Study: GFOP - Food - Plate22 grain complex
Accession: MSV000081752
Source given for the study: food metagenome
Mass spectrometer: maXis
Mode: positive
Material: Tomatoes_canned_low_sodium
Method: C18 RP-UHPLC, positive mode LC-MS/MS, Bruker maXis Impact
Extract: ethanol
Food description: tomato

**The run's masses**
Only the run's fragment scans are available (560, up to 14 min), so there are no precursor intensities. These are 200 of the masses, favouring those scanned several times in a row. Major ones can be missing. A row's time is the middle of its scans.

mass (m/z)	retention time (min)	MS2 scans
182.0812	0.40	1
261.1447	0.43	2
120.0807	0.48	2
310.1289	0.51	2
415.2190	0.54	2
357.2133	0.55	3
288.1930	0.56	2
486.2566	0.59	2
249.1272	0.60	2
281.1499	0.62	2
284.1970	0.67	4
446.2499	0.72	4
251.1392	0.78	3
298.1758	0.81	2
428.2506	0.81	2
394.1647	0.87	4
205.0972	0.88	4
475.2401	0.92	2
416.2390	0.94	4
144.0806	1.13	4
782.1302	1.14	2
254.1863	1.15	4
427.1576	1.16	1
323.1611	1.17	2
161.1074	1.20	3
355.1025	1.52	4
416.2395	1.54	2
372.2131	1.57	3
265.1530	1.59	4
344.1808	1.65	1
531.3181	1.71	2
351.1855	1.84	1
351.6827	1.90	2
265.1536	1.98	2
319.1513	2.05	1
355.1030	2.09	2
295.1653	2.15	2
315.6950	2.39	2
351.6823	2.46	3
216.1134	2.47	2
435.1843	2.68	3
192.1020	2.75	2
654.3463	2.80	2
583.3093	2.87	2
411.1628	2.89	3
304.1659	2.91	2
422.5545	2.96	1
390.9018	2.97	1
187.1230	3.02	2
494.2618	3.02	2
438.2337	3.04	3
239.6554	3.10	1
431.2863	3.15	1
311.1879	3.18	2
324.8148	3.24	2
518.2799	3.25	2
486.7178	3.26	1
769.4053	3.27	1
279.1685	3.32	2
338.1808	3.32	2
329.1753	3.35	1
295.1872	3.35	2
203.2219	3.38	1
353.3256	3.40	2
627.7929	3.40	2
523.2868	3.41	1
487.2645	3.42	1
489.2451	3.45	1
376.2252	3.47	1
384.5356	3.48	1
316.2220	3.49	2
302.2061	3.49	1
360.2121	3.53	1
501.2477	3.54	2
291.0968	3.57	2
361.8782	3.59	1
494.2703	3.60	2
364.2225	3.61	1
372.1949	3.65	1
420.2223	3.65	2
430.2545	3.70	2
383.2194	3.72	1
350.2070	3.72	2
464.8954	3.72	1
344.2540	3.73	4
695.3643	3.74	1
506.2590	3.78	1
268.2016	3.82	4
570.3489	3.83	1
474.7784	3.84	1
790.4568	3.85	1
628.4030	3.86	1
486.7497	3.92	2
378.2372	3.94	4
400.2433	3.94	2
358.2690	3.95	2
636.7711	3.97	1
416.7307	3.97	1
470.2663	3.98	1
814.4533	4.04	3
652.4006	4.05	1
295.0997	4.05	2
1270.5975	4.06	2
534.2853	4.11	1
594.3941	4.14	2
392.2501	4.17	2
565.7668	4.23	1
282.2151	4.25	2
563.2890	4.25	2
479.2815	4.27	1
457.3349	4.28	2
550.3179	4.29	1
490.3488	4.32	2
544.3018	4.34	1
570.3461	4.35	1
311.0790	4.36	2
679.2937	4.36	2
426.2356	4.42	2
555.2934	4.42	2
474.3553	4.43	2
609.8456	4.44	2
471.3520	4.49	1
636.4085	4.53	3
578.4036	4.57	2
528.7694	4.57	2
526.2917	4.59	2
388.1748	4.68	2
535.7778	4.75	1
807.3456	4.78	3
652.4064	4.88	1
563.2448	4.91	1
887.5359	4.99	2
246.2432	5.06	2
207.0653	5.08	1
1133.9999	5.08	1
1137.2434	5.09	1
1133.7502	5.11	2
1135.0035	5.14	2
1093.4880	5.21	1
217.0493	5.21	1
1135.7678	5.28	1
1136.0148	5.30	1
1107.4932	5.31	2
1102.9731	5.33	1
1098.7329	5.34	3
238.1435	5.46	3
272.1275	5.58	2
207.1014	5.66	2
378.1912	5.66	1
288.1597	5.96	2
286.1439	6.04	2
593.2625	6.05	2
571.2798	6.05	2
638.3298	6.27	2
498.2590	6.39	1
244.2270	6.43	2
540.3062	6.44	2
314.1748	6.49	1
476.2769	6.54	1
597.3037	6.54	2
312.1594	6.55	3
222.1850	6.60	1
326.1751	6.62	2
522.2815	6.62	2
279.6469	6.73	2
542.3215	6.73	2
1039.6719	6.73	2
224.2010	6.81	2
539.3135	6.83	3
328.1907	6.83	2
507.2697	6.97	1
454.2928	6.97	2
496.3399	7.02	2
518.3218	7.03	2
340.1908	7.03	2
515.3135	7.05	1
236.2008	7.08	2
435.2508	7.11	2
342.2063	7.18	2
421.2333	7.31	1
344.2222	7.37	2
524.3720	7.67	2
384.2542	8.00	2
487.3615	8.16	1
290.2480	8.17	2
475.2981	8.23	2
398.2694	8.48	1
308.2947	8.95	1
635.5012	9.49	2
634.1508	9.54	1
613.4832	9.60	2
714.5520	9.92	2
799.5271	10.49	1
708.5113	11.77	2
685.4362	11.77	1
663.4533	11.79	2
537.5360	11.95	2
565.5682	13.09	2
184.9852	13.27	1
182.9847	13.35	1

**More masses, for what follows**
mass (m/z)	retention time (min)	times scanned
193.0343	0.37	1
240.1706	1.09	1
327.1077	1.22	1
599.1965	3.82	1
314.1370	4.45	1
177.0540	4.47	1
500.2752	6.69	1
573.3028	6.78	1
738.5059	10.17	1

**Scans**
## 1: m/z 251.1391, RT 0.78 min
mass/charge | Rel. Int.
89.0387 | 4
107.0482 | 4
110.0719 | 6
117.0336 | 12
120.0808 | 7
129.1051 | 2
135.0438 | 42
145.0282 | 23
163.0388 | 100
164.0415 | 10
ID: Peaks explained: 163.0388 C9H7O3+, 135.0438 C8H7O2+, 117.0336 C8H5O+. [M+H]+ of C13H18N2O3, probably Caffeoyl putrescin, NCCCCNC(=O)C=Cc1ccc(O)c(O)c1. Class: Cinnamic acids and derivatives.
Candidates for C13H18N2O3 [M+H]+, with the chance of each: Caffeoyl putrescin, NCCCCNC(=O)C=Cc1ccc(O)c(O)c1 0.88; not listed 0.12

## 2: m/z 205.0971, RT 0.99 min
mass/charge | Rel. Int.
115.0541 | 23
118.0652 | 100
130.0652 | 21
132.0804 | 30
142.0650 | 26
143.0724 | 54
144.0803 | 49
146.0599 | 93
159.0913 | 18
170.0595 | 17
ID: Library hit: Tryptophan; C11H12N2O2; [M+H]+; NC(Cc1c[nH]c2ccccc12)C(=O)O. Compound class: Organoheterocyclic compounds / Indoles and derivatives.

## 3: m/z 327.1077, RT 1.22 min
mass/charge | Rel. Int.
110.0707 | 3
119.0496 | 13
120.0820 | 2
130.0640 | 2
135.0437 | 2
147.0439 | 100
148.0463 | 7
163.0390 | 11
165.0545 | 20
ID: Likely Coumaroyl Hexoside, O=C(C=Cc1ccc(O)cc1)OC1OC(CO)C(O)C(O)C1O or a close isomer (C15H18O8, [M+H]+). Class: Cinnamic acids and derivatives.
Candidates for C15H18O8 [M+H]+, with the chance of each: Coumaroyl Hexoside, O=C(C=Cc1ccc(O)cc1)OC1OC(CO)C(O)C(O)C1O 0.32; O=C(O)C=Cc1ccc(OC2OC(CO)C(O)C(O)C2O)cc1 0.07; O=C(C=Cc1ccccc1O)OC1OC(CO)C(O)C(O)C1O 0.04; O=C(C=Cc1ccc(O)cc1)OCC1OC(O)C(O)C(O)C1O 0.03; O=c1ccc2c(o1)CC(OC1OC(CO)C(O)C(O)C1O)C=C2 0.03; not listed 0.51

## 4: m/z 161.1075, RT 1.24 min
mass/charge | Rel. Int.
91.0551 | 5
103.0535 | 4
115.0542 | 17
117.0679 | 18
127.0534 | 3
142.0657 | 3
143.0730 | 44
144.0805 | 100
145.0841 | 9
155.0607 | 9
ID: [M+H]+ of C10H12N2, probably Tryptamine, NCCc1c[nH]c2ccccc12. Class: Indoles and derivatives.
Candidates for C10H12N2 [M+H]+, with the chance of each: Tryptamine, NCCc1c[nH]c2ccccc12 0.83; not listed 0.17

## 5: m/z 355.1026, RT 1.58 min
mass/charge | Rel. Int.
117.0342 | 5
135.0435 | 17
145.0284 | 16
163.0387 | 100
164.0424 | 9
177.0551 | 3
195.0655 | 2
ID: Marker ions: 163.0387 caffeoyl acylium. Level 2: Chlorogenic Acid | C16H18O9 | [M+H]+ | C1(O)(C(=O)O)CC(O)C(O)C(OC(=O)C=Cc2ccc(O)c(O)c2)C1 The isomer Cryptochlorogenic acid (O=C(C=Cc1ccc(O)c(O)c1)OC1C(O)CC(O)(C(=O)O)CC1O) fits about as well. Belongs to Organooxygen compounds.

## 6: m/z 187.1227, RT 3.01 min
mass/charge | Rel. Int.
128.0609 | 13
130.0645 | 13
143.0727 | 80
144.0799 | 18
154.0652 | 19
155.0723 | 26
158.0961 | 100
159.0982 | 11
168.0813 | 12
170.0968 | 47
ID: [M+H]+ of C12H14N2; best candidate, uncertain: Tetrahydroharman, CC1NCCc2c1[nH]c1ccccc21.
Candidates for C12H14N2 [M+H]+, with the chance of each: Tetrahydroharman, CC1NCCc2c1[nH]c1ccccc21 0.63; 1-methyl-2,3,4,5-tetrahydro-1H-pyrido[4,3-b]indole, CC1NCCc2[nH]c3ccccc3c21 0.06; not listed 0.31

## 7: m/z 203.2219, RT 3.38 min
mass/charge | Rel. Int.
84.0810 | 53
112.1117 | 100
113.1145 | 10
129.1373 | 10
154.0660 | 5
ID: [M+H]+ of C10H26N4, probably Spermine, NCCCNCCCCNCCCN. Much of the strong signal is not assigned to this ion.

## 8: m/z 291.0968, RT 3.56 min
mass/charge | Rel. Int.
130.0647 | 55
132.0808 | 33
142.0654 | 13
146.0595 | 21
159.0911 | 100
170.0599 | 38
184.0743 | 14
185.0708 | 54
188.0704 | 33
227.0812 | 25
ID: [M+H]+ of C14H14N2O5; best candidate, uncertain: Malonyltryptophan, O=C(O)CC(=O)NC(Cc1c[nH]c2ccccc12)C(=O)O. Class: Carboxylic acids and derivatives.
Candidates for C14H14N2O5 [M+H]+, with the chance of each: Malonyltryptophan, O=C(O)CC(=O)NC(Cc1c[nH]c2ccccc12)C(=O)O 0.67; not listed 0.33

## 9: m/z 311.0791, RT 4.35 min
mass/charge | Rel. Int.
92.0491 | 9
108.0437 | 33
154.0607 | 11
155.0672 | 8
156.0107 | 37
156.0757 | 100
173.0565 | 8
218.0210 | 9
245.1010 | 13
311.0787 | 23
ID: [M+H]+ of C12H14N4O4S, probably Sulfadimethoxine, COc1cc(NS(=O)(=O)c2ccc(N)cc2)nc(OC)n1. Class: Benzene and substituted derivatives.
Candidates for C12H14N4O4S [M+H]+, with the chance of each: Sulfadimethoxine, COc1cc(NS(=O)(=O)c2ccc(N)cc2)nc(OC)n1 0.79; sulphamoprine, COc1cc(OC)nc(NS(=O)(=O)c2ccc(N)cc2)n1 0.09; Sulfadoxine, COc1ncnc(NS(=O)(=O)c2ccc(N)cc2)c1OC 0.05; not listed 0.07

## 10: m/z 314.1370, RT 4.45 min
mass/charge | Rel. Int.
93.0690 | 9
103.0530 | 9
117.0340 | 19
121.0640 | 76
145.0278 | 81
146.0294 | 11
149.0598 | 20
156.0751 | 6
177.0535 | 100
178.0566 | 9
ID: Fragment formulas: 177.0535 C10H9O3+, 145.0278 C9H5O2+, 121.0640 C8H9O+. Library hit: feruloyltyramine; C18H19NO4; [M+H]+; COc1cc(C=CC(=O)NCCc2ccc(O)cc2)ccc1O. (Benzenoids > Phenols)

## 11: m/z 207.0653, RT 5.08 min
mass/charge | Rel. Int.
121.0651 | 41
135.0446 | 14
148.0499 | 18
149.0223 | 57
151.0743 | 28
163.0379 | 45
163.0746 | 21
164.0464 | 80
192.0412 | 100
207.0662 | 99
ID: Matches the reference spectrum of Citropten. Formula C11H10O4, ion [M+H]+, structure COc1cc(OC)c2ccc(=O)oc2c1. Stereochemistry is not determined. Belongs to Coumarins and derivatives.

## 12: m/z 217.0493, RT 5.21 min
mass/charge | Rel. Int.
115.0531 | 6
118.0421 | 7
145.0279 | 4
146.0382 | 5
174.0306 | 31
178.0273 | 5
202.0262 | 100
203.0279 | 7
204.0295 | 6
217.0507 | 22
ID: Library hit: Bergapten; C12H8O4; [M+H]+; COc1c2ccoc2cc2oc(=O)ccc12. Class: Phenylpropanoids and polyketides > Coumarins and derivatives.

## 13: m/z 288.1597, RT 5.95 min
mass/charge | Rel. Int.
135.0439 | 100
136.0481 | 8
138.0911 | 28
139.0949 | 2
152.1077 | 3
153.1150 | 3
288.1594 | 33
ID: Fragment formulas: 152.1077 C9H14NO+, 138.0911 C8H12NO+, 135.0439 C8H7O2+. Piperanine, C17H21NO3, [M+H]+, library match (level 2). SMILES C1CCCN(C(=O)C=CCCc2ccc3c(c2)OCO3)C1 A positional isomer or stereoisomer could give the same spectrum. Class: Organoheterocyclic compounds > Benzodioxoles.

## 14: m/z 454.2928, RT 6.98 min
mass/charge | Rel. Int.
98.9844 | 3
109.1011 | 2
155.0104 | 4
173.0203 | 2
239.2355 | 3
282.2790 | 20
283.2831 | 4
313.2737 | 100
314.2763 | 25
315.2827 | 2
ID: LPE 16:0, C21H44NO7P, [M+H]+; lysophosphatidylethanolamine by its class-specific fragments.

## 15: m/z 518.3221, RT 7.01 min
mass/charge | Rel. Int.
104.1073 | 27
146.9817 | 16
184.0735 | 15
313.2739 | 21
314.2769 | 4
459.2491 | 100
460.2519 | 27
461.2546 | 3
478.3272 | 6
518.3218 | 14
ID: Neutral losses: C3H9N (trimethylamine) to 459.2491. Marker ions: 104.1073 choline. Level 3: C24H50NO7P | [M+Na]+ | LPC 16:0 or isomer. Compound class: lysophosphatidylcholine.

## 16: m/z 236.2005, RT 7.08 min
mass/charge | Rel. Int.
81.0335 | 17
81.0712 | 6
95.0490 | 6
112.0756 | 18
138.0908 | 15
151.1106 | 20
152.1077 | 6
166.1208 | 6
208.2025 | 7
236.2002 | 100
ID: Assigned product ions: 151.1106 C10H15O+, 112.0756 C6H10NO+. Probably FA 10:2 amide of piperidine, C15H25NO, as [M+H]+.

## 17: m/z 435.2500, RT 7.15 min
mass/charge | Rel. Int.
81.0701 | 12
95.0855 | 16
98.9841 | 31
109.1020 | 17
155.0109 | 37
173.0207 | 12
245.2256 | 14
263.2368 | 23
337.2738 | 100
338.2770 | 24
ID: Fragments: 337.2738 C21H37O3+, 155.0109 C3H8O5P+. A weak lead: LPA 18:2, C21H39O7P, [M+H]+.

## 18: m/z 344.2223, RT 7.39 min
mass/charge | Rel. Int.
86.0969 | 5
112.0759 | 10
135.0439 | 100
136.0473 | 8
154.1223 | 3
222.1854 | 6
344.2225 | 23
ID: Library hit: Piperolein B; C21H29NO3; [M+H]+; O=C(CCCCCCC=Cc1ccc2c(c1)OCO2)N1CCCCC1. Belongs to Organoheterocyclic compounds / Benzodioxoles.

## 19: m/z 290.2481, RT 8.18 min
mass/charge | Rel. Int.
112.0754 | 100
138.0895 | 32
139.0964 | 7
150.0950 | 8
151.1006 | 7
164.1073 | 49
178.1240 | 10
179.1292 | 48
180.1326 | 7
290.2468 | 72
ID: Peaks explained: 164.1073 C10H14NO+, 112.0754 C6H10NO+. A weak lead: FA 14:3 amide of piperidine, C19H31NO, [M+H]+.

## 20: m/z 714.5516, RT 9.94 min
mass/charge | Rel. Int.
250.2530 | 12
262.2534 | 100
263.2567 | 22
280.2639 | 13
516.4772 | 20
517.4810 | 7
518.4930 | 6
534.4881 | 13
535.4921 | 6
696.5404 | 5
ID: A weak lead: HexCer 34:2;O3, C40H75NO9, [M+H]+.

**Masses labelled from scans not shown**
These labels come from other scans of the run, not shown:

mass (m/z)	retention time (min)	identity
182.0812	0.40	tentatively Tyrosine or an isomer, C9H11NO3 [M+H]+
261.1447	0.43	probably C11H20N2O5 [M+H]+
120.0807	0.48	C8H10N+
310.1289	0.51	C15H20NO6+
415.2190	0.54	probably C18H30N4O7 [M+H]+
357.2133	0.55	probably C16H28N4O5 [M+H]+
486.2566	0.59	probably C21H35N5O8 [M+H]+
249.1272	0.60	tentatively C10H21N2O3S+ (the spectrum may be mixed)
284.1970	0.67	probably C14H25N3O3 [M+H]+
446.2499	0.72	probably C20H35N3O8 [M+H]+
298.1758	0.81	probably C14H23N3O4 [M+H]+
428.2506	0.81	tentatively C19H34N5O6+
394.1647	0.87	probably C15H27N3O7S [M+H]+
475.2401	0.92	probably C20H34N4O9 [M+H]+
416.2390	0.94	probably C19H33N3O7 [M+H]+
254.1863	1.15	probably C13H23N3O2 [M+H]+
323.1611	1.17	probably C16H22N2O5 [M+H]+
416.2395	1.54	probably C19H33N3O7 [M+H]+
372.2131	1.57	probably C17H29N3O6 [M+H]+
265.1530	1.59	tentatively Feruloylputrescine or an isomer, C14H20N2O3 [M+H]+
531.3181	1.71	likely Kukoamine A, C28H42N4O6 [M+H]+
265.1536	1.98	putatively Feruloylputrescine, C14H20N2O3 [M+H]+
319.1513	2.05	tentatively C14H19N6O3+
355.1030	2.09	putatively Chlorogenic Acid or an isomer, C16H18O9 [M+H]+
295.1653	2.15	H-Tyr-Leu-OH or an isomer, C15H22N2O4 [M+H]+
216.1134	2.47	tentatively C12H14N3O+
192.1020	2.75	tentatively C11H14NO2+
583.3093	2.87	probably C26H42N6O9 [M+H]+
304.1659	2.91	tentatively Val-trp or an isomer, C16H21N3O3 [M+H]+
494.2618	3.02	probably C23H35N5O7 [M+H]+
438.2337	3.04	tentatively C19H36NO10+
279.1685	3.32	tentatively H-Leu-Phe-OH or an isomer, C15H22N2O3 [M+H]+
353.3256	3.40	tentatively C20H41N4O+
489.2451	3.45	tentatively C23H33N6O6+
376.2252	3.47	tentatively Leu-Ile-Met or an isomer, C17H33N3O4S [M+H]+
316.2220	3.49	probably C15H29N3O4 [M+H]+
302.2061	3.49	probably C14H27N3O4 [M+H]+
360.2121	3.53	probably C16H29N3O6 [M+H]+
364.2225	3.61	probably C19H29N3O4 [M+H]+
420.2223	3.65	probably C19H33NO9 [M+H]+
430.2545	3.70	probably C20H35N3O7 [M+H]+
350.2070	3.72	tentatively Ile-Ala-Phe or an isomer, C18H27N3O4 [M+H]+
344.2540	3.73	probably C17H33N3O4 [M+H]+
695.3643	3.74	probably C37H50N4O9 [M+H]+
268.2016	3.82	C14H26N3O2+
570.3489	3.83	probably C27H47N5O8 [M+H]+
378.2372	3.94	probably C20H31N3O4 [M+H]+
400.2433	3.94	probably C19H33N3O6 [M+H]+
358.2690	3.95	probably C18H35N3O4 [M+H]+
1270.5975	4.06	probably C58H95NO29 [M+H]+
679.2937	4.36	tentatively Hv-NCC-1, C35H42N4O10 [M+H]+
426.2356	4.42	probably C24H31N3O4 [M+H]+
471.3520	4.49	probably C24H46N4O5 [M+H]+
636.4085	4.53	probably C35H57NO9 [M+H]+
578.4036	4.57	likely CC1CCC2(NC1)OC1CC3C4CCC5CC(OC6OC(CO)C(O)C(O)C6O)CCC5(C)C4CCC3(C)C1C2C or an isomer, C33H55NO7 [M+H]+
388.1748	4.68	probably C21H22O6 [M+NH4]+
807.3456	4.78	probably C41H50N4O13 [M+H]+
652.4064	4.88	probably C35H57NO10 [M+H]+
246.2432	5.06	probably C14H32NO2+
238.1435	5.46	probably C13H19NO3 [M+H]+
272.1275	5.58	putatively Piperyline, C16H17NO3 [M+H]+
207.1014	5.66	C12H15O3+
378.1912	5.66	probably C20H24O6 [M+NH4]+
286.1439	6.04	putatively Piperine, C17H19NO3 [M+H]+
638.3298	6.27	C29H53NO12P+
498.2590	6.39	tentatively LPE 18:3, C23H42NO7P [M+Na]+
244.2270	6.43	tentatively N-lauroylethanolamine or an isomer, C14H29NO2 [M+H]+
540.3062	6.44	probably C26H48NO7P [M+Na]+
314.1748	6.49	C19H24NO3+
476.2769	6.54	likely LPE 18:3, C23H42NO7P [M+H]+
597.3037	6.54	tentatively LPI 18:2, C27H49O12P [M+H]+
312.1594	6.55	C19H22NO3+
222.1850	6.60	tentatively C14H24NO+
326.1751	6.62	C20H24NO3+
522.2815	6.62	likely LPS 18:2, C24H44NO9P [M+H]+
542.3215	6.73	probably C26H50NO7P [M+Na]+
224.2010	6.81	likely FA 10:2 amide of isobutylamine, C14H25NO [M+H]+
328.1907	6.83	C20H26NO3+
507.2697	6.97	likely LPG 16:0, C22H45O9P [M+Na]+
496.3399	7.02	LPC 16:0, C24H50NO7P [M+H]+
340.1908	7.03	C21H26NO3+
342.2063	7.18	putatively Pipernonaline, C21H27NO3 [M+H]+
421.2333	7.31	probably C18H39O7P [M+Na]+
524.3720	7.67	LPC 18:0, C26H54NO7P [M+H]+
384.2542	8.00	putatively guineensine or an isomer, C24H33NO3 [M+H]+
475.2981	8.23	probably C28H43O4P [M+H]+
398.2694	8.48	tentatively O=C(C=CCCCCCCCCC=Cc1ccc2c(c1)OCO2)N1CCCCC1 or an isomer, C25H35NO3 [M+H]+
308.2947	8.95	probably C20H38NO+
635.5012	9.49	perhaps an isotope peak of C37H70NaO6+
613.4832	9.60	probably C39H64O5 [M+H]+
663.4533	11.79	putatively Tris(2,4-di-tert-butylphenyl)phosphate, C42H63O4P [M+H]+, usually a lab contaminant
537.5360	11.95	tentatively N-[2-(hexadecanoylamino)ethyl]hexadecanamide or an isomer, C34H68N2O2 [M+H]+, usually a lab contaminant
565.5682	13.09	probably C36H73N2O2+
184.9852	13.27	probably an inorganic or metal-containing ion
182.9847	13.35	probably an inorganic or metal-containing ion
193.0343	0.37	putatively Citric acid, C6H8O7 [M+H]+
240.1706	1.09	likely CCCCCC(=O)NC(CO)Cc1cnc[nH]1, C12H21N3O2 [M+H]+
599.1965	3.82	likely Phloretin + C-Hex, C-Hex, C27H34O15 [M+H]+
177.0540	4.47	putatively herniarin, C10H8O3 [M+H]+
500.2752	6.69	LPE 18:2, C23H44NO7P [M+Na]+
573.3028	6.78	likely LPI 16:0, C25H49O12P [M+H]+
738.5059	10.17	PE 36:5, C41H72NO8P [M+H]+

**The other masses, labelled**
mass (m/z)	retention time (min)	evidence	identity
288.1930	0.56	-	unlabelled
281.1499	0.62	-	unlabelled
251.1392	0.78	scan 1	likely Caffeoyl putrescin, C13H18N2O3 [M+H]+
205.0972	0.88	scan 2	putatively Tryptophan, C11H12N2O2 [M+H]+
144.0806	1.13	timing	probably [M+H-NH3]+ of the molecule that gives 161.1074 (likely Tryptamine)
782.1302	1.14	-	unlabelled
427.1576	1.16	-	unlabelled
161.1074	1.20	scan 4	likely Tryptamine, C10H12N2 [M+H]+
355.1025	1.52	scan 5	putatively Chlorogenic Acid or an isomer, C16H18O9 [M+H]+
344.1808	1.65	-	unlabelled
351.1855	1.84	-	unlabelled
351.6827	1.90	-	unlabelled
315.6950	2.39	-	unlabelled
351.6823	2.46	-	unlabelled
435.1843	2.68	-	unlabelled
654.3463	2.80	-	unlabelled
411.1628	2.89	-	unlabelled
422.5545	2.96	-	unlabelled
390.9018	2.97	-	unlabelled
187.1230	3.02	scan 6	tentatively Tetrahydroharman, C12H14N2 [M+H]+
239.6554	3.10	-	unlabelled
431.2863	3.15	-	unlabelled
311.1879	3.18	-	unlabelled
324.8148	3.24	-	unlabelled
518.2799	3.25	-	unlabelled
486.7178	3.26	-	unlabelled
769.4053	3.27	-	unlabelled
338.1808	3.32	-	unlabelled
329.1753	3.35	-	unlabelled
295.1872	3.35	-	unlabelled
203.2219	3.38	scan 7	likely Spermine, C10H26N4 [M+H]+ (the spectrum may be mixed)
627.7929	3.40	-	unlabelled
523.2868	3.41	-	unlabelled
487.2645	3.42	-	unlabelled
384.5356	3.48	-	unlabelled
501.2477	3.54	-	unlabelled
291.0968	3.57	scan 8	tentatively Malonyltryptophan, C14H14N2O5 [M+H]+
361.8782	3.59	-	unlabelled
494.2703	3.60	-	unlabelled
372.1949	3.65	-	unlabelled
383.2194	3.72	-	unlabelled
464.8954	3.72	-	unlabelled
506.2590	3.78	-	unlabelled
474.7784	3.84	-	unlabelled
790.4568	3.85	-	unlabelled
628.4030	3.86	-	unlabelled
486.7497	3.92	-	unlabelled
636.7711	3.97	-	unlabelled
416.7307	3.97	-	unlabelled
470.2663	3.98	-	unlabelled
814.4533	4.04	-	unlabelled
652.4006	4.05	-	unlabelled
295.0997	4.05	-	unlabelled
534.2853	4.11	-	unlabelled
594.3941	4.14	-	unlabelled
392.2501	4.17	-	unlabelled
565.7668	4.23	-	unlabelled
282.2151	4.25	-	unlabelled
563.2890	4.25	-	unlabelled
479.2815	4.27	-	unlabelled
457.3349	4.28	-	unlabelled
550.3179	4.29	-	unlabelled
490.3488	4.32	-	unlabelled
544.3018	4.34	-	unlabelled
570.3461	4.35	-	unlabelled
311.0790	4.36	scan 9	likely Sulfadimethoxine, C12H14N4O4S [M+H]+, often an added standard
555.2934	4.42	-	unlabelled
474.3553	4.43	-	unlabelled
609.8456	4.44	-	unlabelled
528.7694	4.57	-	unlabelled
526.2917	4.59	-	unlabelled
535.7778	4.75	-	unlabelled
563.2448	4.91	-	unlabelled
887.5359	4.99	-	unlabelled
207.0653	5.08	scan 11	putatively Citropten, C11H10O4 [M+H]+
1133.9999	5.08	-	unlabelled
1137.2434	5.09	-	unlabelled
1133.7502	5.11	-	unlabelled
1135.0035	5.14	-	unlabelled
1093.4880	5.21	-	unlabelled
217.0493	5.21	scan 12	putatively Bergapten, C12H8O4 [M+H]+
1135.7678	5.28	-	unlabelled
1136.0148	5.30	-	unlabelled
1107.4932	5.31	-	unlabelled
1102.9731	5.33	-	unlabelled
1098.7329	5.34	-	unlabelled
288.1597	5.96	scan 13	putatively Piperanine, C17H21NO3 [M+H]+
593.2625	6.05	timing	probably [2M+Na]+ of the molecule that gives 286.1439 (putatively Piperine)
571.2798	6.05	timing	probably [2M+H]+ of the molecule that gives 286.1439 (putatively Piperine)
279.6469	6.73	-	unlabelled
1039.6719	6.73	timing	probably [2M+H]+ of the molecule that gives 542.3215 (C26H50NO7P)
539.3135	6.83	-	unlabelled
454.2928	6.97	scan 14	LPE 16:0, C21H44NO7P [M+H]+
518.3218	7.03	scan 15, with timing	probably [M+Na]+ of the molecule that gives 496.3399 (LPC 16:0)
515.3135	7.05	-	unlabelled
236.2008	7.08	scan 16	likely FA 10:2 amide of piperidine, C15H25NO [M+H]+
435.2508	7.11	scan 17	tentatively LPA 18:2, C21H39O7P [M+H]+
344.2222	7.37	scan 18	putatively Piperolein B, C21H29NO3 [M+H]+
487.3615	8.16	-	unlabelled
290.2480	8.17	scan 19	tentatively FA 14:3 amide of piperidine, C19H31NO [M+H]+
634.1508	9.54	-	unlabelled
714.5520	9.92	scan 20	tentatively HexCer 34:2;O3, C40H75NO9 [M+H]+
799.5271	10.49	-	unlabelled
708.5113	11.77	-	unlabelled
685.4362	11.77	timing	probably [M+Na]+ of the molecule that gives 663.4533 (putatively Tris(2,4-di-tert-butylphenyl)phosphate), usually a lab contaminant
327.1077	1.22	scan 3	likely Coumaroyl Hexoside or an isomer, C15H18O8 [M+H]+
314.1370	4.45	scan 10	putatively feruloyltyramine, C18H19NO4 [M+H]+

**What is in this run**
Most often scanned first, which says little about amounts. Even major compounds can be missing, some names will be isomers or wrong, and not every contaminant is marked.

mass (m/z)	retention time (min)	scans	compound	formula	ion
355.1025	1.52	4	putatively Chlorogenic Acid or an isomer	C16H18O9	[M+H]+
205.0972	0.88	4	putatively Tryptophan	C11H12N2O2	[M+H]+
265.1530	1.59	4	tentatively Feruloylputrescine or an isomer	C14H20N2O3	[M+H]+
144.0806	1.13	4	likely Tryptamine	C10H12N2	probably [M+H-NH3]+
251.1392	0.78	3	likely Caffeoyl putrescin	C13H18N2O3	[M+H]+
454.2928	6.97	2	LPE 16:0	C21H44NO7P	[M+H]+
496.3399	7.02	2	LPC 16:0	C24H50NO7P	[M+H]+
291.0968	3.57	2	tentatively Malonyltryptophan	C14H14N2O5	[M+H]+
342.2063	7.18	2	putatively Pipernonaline	C21H27NO3	[M+H]+
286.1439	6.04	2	putatively Piperine	C17H19NO3	[M+H]+
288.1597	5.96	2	putatively Piperanine	C17H21NO3	[M+H]+
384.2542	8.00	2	putatively guineensine or an isomer	C24H33NO3	[M+H]+
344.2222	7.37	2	putatively Piperolein B	C21H29NO3	[M+H]+
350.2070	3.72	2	tentatively Ile-Ala-Phe or an isomer	C18H27N3O4	[M+H]+
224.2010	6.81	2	likely FA 10:2 amide of isobutylamine	C14H25NO	[M+H]+
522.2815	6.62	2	likely LPS 18:2	C24H44NO9P	[M+H]+
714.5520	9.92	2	tentatively HexCer 34:2;O3	C40H75NO9	[M+H]+
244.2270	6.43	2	tentatively N-lauroylethanolamine or an isomer	C14H29NO2	[M+H]+
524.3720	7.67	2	LPC 18:0	C26H54NO7P	[M+H]+
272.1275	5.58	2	putatively Piperyline	C16H17NO3	[M+H]+
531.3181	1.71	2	likely Kukoamine A	C28H42N4O6	[M+H]+
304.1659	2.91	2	tentatively Val-trp or an isomer	C16H21N3O3	[M+H]+
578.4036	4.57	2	likely CC1CCC2(NC1)OC1CC3C4CCC5CC(OC6OC(CO)C(O)C(O)C6O)CCC5(C)C4CCC3(C)C1C2C or an isomer	C33H55NO7	[M+H]+
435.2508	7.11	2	tentatively LPA 18:2	C21H39O7P	[M+H]+
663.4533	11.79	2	putatively Tris(2,4-di-tert-butylphenyl)phosphate, usually a lab contaminant	C42H63O4P	[M+H]+
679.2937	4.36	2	tentatively Hv-NCC-1	C35H42N4O10	[M+H]+
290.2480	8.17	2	tentatively FA 14:3 amide of piperidine	C19H31NO	[M+H]+
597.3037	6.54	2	tentatively LPI 18:2	C27H49O12P	[M+H]+
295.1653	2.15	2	H-Tyr-Leu-OH or an isomer	C15H22N2O4	[M+H]+
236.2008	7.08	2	likely FA 10:2 amide of piperidine	C15H25NO	[M+H]+
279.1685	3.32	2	tentatively H-Leu-Phe-OH or an isomer	C15H22N2O3	[M+H]+
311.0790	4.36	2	likely Sulfadimethoxine, often an added standard	C12H14N4O4S	[M+H]+
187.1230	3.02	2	tentatively Tetrahydroharman	C12H14N2	[M+H]+
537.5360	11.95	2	tentatively N-[2-(hexadecanoylamino)ethyl]hexadecanamide or an isomer, usually a lab contaminant	C34H68N2O2	[M+H]+
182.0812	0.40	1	tentatively Tyrosine or an isomer	C9H11NO3	[M+H]+
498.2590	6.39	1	tentatively LPE 18:3	C23H42NO7P	[M+Na]+
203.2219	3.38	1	likely Spermine (the spectrum may be mixed)	C10H26N4	[M+H]+
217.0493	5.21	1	putatively Bergapten	C12H8O4	[M+H]+
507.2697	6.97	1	likely LPG 16:0	C22H45O9P	[M+Na]+
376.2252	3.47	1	tentatively Leu-Ile-Met or an isomer	C17H33N3O4S	[M+H]+
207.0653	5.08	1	putatively Citropten	C11H10O4	[M+H]+
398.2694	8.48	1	tentatively O=C(C=CCCCCCCCCC=Cc1ccc2c(c1)OCO2)N1CCCCC1 or an isomer	C25H35NO3	[M+H]+
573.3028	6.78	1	likely LPI 16:0	C25H49O12P	[M+H]+
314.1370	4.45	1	putatively feruloyltyramine	C18H19NO4	[M+H]+
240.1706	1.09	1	likely CCCCCC(=O)NC(CO)Cc1cnc[nH]1	C12H21N3O2	[M+H]+
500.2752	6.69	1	LPE 18:2	C23H44NO7P	[M+Na]+
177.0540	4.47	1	putatively herniarin	C10H8O3	[M+H]+
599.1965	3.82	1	likely Phloretin + C-Hex, C-Hex	C27H34O15	[M+H]+
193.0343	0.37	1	putatively Citric acid	C6H8O7	[M+H]+
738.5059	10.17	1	PE 36:5	C41H72NO8P	[M+H]+
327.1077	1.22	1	likely Coumaroyl Hexoside or an isomer	C15H18O8	[M+H]+